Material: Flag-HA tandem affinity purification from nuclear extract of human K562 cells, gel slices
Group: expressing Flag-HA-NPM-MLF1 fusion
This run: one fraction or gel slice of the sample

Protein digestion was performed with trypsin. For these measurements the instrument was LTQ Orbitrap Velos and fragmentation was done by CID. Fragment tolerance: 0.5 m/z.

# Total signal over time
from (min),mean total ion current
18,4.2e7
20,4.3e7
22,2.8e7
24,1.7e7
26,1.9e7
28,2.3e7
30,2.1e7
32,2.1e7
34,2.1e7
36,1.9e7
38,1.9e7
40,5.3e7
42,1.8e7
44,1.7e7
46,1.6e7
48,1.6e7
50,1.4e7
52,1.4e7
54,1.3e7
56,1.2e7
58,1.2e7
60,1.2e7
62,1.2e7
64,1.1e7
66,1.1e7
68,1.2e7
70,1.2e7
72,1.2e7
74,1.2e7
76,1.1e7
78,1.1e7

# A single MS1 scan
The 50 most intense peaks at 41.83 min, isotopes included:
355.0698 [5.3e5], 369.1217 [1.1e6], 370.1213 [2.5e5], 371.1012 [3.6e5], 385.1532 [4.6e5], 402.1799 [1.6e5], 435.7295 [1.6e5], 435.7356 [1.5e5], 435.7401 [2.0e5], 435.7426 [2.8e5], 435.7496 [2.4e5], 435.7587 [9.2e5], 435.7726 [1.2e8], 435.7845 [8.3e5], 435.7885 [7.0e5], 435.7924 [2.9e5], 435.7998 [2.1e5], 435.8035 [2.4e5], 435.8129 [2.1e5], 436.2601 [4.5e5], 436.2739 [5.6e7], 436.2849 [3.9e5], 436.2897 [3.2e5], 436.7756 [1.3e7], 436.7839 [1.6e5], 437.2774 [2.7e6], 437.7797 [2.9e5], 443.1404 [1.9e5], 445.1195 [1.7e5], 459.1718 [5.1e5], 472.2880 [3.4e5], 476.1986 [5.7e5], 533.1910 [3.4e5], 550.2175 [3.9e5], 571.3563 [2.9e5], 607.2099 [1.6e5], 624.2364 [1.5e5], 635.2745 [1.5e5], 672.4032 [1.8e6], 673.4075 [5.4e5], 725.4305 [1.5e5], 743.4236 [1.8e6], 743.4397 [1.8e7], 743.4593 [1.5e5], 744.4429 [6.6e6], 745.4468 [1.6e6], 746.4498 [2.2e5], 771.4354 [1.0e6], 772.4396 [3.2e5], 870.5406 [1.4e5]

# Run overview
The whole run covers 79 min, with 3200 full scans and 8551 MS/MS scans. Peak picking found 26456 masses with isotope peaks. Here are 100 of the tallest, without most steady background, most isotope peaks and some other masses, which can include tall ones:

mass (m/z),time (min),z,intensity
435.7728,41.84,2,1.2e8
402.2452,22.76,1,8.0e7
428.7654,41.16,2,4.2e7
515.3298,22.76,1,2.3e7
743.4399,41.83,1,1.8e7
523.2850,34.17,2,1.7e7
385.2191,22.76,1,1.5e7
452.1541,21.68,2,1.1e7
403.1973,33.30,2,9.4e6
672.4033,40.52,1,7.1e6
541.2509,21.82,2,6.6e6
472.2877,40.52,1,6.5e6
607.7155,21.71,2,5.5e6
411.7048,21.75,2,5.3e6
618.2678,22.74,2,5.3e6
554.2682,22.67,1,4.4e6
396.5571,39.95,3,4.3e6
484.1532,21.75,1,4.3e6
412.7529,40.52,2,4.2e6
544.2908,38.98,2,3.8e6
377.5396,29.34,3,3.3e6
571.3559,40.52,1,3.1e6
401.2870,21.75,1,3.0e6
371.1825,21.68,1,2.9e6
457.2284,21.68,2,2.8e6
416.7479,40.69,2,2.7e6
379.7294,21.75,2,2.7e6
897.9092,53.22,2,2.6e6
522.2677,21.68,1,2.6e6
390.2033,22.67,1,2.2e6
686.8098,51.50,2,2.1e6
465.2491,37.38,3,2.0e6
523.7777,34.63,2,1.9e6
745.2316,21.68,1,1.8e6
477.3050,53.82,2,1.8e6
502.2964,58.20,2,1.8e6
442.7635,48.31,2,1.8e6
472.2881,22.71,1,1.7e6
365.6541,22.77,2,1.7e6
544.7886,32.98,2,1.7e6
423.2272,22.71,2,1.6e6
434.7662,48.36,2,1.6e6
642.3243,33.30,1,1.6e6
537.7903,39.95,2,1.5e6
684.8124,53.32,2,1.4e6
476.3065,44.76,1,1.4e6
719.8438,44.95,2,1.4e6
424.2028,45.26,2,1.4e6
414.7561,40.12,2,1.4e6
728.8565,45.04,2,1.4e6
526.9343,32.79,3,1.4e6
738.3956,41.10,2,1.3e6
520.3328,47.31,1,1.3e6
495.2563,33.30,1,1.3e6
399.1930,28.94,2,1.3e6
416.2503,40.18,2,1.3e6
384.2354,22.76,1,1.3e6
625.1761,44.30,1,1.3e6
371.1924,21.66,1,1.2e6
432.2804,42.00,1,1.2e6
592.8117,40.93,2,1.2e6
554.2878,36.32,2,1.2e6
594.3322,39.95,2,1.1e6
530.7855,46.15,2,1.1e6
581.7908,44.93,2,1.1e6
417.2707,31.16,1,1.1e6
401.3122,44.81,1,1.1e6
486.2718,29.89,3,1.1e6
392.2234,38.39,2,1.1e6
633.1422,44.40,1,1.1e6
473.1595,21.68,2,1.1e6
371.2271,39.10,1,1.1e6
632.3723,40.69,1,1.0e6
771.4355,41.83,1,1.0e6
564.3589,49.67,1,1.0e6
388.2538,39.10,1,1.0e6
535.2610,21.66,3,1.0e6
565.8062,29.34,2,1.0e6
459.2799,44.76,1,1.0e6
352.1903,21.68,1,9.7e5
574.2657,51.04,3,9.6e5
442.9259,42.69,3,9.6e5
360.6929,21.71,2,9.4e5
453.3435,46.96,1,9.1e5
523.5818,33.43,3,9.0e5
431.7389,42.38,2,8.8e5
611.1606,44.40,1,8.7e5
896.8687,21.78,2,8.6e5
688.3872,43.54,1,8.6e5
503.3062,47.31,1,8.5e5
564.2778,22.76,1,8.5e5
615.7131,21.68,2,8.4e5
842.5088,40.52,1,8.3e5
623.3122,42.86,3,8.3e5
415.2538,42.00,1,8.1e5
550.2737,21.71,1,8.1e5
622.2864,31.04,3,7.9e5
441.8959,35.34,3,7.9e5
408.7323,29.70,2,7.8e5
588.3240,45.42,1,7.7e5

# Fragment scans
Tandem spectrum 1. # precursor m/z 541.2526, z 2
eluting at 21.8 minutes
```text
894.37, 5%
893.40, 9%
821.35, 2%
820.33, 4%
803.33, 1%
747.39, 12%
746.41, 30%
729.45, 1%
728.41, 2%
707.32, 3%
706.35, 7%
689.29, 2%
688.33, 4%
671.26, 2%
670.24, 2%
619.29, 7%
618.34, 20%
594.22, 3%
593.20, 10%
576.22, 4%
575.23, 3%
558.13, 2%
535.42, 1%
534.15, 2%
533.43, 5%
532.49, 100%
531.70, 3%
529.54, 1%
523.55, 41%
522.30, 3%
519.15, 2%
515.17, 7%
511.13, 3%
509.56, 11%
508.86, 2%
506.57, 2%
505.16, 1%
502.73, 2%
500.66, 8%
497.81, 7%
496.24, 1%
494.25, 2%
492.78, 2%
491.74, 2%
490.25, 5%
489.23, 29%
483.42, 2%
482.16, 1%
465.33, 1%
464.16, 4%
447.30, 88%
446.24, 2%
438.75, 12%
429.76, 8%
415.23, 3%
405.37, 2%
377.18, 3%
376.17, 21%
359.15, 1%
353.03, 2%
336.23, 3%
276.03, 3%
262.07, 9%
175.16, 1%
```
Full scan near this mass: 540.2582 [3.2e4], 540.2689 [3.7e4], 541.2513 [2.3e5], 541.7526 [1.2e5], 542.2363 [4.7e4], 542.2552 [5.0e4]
Ions assigned: 262.07 -> y2, 336.23 -> b3, 376.17 -> y3, 377.18 -> y3 13C, 446.24 -> b4-H2O, 447.30 -> y7^2+, 464.16 -> b4, 465.33 -> b4 13C, 489.23 -> y4, 490.25 -> y4 13C, 497.81 -> y8^2+, 532.49 -> precursor-H2O^2+, 575.23 -> b5-H2O, 576.22 -> b5-NH3, 593.20 -> b5, 594.22 -> b5 13C, 618.34 -> y5, 619.29 -> y5 13C, 688.33 -> b6-H2O, 706.35 -> b6, 707.32 -> b6 13C, 728.41 -> y6-H2O, 746.41 -> y6, 747.39 -> y6 13C, 820.33 -> b7, 821.35 -> b7 13C, 893.40 -> y7, 894.37 -> y7 13C
First choice: STM[Oxidation]QELNSR
Confidence in the match: 90%
Other contenders: none found

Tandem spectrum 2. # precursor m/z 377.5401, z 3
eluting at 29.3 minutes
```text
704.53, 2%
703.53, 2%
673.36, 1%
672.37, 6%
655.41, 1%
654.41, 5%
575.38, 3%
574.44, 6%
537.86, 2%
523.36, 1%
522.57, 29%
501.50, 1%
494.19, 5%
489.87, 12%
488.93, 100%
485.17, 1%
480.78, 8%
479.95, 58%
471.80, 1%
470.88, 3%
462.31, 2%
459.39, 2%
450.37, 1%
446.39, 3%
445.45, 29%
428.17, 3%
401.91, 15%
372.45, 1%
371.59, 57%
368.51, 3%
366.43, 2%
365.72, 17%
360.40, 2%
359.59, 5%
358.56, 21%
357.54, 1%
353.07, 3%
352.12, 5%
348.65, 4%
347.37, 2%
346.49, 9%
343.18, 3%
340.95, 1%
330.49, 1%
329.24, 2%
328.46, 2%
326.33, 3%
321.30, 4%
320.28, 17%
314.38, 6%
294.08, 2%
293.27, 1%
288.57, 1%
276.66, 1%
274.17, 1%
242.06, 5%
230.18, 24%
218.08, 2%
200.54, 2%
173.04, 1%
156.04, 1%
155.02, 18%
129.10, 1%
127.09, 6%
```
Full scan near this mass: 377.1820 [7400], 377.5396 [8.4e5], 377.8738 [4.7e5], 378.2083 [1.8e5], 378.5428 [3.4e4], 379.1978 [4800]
Ions assigned: 127.09 -> a2, 155.02 -> b2, 230.18 -> y4^2+, 242.06 -> b3, 346.49 -> y3, 358.56 -> y10^3+, 371.59 -> precursor-H2O^3+, 401.91 -> y7^2+, 428.17 -> b5, 445.45 -> y8^2+, 459.39 -> y4, 479.95 -> y9-H2O^2+, 488.93 -> y9^2+, 574.44 -> y5, 672.37 -> b7, 673.36 -> b7 13C, 703.53 -> y6
First choice: GPSSVEDIKAK
Confidence in the match: 99%
Other contenders: none found

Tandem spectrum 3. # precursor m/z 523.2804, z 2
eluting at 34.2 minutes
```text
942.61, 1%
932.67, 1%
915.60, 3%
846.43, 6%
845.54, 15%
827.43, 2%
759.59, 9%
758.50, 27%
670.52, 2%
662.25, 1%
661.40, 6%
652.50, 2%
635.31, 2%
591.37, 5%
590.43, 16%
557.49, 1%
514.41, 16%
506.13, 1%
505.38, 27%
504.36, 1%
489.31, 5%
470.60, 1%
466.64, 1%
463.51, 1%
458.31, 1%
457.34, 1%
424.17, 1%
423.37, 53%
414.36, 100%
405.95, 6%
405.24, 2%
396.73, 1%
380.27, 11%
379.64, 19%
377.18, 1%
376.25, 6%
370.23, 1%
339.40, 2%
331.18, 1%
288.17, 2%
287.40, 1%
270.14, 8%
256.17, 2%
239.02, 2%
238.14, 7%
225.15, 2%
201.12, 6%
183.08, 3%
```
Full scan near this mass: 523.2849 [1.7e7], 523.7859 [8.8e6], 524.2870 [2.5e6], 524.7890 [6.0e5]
Ions assigned: 183.08 -> b2-H2O, 201.12 -> b2, 270.14 -> b3-H2O, 376.25 -> y3, 377.18 -> y3 13C, 379.64 -> y7^2+, 414.36 -> y8-H2O^2+, 423.37 -> y8^2+, 489.31 -> y4, 514.41 -> precursor-H2O^2+, 590.43 -> y5, 591.37 -> y5 13C, 661.40 -> y6, 662.25 -> y6 13C, 670.52 -> b7, 758.50 -> y7, 759.59 -> y7 13C, 845.54 -> y8, 846.43 -> y8 13C, 915.60 -> y9-NH3
First choice: LSSPATLNSR
Confidence in the match: 99%
Other contenders: none found

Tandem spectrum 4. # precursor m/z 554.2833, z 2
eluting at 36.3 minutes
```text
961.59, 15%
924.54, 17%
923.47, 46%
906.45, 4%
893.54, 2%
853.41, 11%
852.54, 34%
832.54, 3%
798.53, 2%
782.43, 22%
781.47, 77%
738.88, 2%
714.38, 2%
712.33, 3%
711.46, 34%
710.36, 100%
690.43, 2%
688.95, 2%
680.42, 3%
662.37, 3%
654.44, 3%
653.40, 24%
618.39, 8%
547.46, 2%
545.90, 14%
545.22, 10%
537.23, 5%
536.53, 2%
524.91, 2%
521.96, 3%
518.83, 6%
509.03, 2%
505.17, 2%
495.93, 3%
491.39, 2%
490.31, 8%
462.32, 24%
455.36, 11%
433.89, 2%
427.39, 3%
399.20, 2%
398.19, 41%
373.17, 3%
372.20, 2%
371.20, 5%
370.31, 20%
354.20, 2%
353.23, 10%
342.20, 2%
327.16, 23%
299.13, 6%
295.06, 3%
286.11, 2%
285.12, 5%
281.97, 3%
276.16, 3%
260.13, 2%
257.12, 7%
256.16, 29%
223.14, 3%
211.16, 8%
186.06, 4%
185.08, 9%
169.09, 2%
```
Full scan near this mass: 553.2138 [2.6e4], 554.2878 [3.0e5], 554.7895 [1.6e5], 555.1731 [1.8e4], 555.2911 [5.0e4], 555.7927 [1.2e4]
Ions assigned: 185.08 -> b2, 256.16 -> b3, 276.16 -> y2, 299.13 -> a4, 327.16 -> b4, 370.31 -> a5, 398.19 -> b5, 399.20 -> b5 13C, 455.36 -> b6, 462.32 -> y9^2+, 490.31 -> y4, 491.39 -> y4 13C, 518.83 -> y10^2+, 545.22 -> precursor-H2O^2+, 618.39 -> b7, 653.40 -> y5, 654.44 -> y5 13C, 710.36 -> y6, 711.46 -> y6 13C, 781.47 -> y7, 782.43 -> y7 13C, 832.54 -> b9, 852.54 -> y8, 853.41 -> y8 13C, 906.45 -> y9-NH3, 923.47 -> y9, 924.54 -> y9 13C, 961.59 -> b10
First choice: ALAAAGYDVEK
Confidence in the match: 99%
Other contenders: none found

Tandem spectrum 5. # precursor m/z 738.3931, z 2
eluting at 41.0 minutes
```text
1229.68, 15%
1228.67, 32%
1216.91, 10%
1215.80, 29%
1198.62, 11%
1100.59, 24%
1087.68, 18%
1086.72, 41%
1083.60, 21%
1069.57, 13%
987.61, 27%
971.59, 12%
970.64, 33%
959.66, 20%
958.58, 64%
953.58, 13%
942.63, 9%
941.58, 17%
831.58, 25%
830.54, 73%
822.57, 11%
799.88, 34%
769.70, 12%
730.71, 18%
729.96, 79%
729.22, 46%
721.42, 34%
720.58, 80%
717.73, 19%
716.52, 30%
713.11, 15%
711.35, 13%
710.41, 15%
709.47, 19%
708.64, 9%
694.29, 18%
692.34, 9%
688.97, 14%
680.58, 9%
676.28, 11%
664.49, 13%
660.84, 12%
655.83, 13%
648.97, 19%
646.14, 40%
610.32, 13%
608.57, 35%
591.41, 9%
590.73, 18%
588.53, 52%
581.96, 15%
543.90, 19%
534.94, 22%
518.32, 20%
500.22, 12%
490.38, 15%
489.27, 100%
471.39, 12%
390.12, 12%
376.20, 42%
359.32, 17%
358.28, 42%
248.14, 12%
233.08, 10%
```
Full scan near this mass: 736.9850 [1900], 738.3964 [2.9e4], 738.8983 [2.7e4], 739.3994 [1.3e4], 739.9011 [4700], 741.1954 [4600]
Ions assigned: 233.08 -> a2, 248.14 -> y2, 376.20 -> y3, 390.12 -> b3, 489.27 -> y4, 500.22 -> b4-H2O, 518.32 -> b4, 543.90 -> y9^2+, 588.53 -> y5, 608.57 -> y10^2+, 646.14 -> b5, 716.52 -> y6, 729.22 -> precursor-H2O^2+, 830.54 -> y7, 831.58 -> y7 13C, 941.58 -> y8-NH3, 942.63 -> y8-NH3 13C, 958.58 -> y8, 959.66 -> y8 13C, 987.61 -> b8, 1069.57 -> y9-NH3, 1083.60 -> b9-NH3, 1086.72 -> y9, 1087.68 -> y9 13C, 1100.59 -> b9, 1198.62 -> y10-NH3, 1215.80 -> y10, 1216.91 -> y10 13C, 1228.67 -> b10, 1229.68 -> b10 13C
First choice: FLEQQNQVLQTK
Confidence in the match: 99%
Other contenders: none found

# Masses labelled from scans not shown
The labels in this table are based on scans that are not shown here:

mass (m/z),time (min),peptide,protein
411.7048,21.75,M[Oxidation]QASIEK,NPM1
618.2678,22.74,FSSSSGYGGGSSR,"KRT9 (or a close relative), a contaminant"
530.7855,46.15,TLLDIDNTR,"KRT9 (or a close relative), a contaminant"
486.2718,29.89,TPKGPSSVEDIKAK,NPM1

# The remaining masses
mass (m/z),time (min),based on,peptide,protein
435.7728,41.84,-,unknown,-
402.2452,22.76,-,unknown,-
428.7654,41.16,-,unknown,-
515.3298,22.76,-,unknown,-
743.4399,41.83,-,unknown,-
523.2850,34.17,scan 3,LSSPATLNSR,"Trypsin (P00761) of Sus scrofa, a contaminant"
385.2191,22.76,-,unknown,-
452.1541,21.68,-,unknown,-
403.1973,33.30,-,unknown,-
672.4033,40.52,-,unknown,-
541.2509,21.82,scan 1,STM[Oxidation]QELNSR,"KRT9 (or a close relative), a contaminant"
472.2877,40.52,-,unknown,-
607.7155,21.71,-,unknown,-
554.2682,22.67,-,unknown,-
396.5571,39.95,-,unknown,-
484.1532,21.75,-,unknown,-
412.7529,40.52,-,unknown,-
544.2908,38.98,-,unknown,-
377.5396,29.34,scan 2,GPSSVEDIKAK,NPM1
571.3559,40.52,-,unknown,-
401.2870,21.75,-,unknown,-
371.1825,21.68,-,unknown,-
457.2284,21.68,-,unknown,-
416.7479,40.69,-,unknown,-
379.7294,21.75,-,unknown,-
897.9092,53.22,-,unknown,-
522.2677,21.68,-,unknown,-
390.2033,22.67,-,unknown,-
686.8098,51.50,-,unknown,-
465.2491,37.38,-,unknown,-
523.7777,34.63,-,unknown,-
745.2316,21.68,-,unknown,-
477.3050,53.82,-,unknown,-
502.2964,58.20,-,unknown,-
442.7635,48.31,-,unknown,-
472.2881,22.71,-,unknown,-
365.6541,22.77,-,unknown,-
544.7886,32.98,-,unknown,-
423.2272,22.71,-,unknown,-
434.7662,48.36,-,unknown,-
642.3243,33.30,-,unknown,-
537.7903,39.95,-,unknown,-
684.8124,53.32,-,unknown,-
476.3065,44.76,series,"likely a PEG-type polymer or detergent, in a series 44.026 Da apart in neutral mass",-
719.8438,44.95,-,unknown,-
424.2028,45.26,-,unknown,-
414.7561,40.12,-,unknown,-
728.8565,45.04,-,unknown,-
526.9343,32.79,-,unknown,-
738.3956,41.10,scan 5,FLEQQNQVLQTK,"KRT1 (or a close relative), a contaminant"
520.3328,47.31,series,"likely a PEG-type polymer or detergent, in a series 44.026 Da apart in neutral mass",-
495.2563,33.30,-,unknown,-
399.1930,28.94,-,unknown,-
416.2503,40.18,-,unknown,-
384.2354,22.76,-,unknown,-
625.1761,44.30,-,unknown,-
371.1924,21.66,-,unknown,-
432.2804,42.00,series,"likely a PEG-type polymer or detergent, in a series 44.026 Da apart in neutral mass",-
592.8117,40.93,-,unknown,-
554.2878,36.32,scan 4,ALAAAGYDVEK,H1-4 (or a close relative)
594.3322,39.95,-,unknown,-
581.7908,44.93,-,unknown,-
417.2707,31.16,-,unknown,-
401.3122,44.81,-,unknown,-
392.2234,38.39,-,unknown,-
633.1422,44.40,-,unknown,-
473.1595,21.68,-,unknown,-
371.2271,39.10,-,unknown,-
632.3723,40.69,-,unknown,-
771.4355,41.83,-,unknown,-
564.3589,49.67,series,"likely a PEG-type polymer or detergent, in a series 44.026 Da apart in neutral mass",-
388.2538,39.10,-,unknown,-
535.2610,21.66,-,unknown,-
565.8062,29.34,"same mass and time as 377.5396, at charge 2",GPSSVEDIKAK,NPM1
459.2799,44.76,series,"likely a PEG-type polymer or detergent, in a series 44.026 Da apart in neutral mass",-
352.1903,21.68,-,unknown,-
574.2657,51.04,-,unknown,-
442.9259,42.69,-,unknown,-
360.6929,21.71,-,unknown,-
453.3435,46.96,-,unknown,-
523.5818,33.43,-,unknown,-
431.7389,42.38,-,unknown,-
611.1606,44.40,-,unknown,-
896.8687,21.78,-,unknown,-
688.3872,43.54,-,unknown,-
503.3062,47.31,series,"likely a PEG-type polymer or detergent, in a series 44.026 Da apart in neutral mass",-
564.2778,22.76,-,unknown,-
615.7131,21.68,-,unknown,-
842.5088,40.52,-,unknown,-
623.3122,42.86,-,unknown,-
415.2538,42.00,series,"likely a PEG-type polymer or detergent, in a series 44.026 Da apart in neutral mass",-
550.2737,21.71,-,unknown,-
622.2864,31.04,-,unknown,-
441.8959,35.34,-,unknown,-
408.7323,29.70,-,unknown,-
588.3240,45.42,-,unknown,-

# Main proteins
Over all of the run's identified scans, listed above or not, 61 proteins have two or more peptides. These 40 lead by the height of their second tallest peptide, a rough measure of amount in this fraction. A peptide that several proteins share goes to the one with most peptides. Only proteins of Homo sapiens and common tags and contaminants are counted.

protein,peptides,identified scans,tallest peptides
"Trypsin (P00761, Sus scrofa), a common contaminant",8,12,5.1e7 1.7e7 5.2e5
"Keratin, type I cytoskeletal 9 (KRT9, P35527), a common contaminant",21,29,6.6e6 5.3e6 2.1e6
"Nucleophosmin (NPM1, P06748)",9,9,5.3e6 3.3e6 1.1e6
"Keratin, type II cytoskeletal 1 (KRT1, P04264), a common contaminant",39,52,2.7e6 2.2e6 1.9e6
"Keratin, type I cytoskeletal 10 (KRT10, P13645), a common contaminant",26,30,9.0e6 1.9e6 1.5e6
"Histone H1.4 (H1-4, P10412)",12,16,2.8e6 1.2e6 6.3e5
"Keratin, type II cytoskeletal 2 epidermal (KRT2, P35908), a common contaminant",23,23,1.1e6 7.4e5 5.5e5
"Histone H2A type 1-D (H2AC7, P20671) (or a close relative)",6,8,1.5e6 5.0e5 3.0e4
"Keratin, type II cytoskeletal 5 (KRT5, P13647), a common contaminant",7,7,6.9e5 4.8e5 3.1e5
"Keratin, type I cytoskeletal 14 (KRT14, P02533), a common contaminant",18,19,8.2e5 3.4e5 3.4e5
"Keratin, type II cytoskeletal 6A (KRT6A, P02538), a common contaminant",13,14,4.3e5 3.0e5 2.3e5
"Active regulator of SIRT1 (RPS19BP1, Q86WX3)",7,7,5.0e5 2.6e5 6.1e4
"Histone H2B type 3-B (H2BC26, Q8N257) (or a close relative)",3,3,5.5e5 2.6e5 2.4e4
"Keratin, type I cytoskeletal 16 (KRT16, P08779), a common contaminant",5,7,3.0e5 2.4e5 1.6e5
"Small ribosomal subunit protein uS13 (RPS18, P62269)",5,7,4.1e5 2.3e5 2.1e5
"Ribonuclease P protein subunit p20 (POP7, O75817)",3,4,2.8e5 1.7e5 3500
"Albumin (ALB, P02769, Bos taurus), a common contaminant",10,11,1.9e5 1.6e5 9.2e4
"Histone H1.5 (H1-5, P16401)",2,2,1.5e5 1.5e5
"Heat shock cognate 71 kDa protein (HSPA8, P11142)",8,9,5.5e5 1.3e5 1.0e5
"Myeloid leukemia factor 1 (MLF1, P58340)",4,4,2.0e5 1.3e5 4.8e4
"Small ribosomal subunit protein eS25 (RPS25, P62851)",2,3,2.0e5 1.3e5
"Small ribosomal subunit protein uS11 (RPS14, P62263)",3,3,5.5e5 1.2e5 3.3e4
"Alpha-2-HS-glycoprotein (AHSG, P12763, Bos taurus), a common contaminant",2,2,1.1e5 9.5e4
"RecQ-mediated genome instability protein 2 (RMI2, Q96E14)",4,4,7.4e4 7.2e4 3.3e4
"Dermcidin (DCD, P81605), a common contaminant",3,4,7.4e4 7.1e4 3.8e4
"Hemoglobin fetal subunit beta (P02081, Bos taurus), a common contaminant",2,2,7.6e4 6.6e4
"Small ribosomal subunit protein uS8 (RPS15A, P62244)",3,3,7.2e4 6.0e4 1.6e4
"Actin, cytoplasmic 2 (ACTG1, P63261) (or a close relative)",5,5,8.0e4 5.6e4 2.3e4
"Keratin, type II cytoskeletal 6B (KRT6B, P04259), a common contaminant",2,2,2.2e5 5.5e4
"Histone H4 (H4C1, P62805)",5,5,8.4e4 5.4e4 5.0e4
"Small ribosomal subunit protein eS27 (RPS27, P42677)",2,3,9.7e4 5.1e4
"Hemoglobin subunit gamma-2 (HBG2, P69892)",3,3,2.9e5 4.5e4 4.3e4
"Histone H3-like centromeric protein A (CENPA, P49450)",2,2,1.1e5 4.1e4
"Tubulin alpha-1B chain (TUBA1B, P68363) (or a close relative)",6,7,1.8e5 3.8e4 1.5e4
"Ubiquitin-like FUBI-ribosomal protein eS30 fusion protein (FAU, P62861)",2,2,8.9e4 3.8e4
"Desmoplakin (DSP, P15924)",7,8,6.6e4 3.7e4 2.9e4
"Large ribosomal subunit protein eL31 (RPL31, P62899)",2,2,4.2e4 3.6e4
"Tubulin beta chain (TUBB, P07437) (or a close relative)",4,5,1.6e5 3.0e4 1.4e4
"Enhancer of rudimentary homolog (ERH, P84090)",2,2,5.1e4 3.0e4
"Peptidyl-prolyl cis-trans isomerase-like 3 (PPIL3, Q9H2H8)",2,4,5.4e4 2.9e4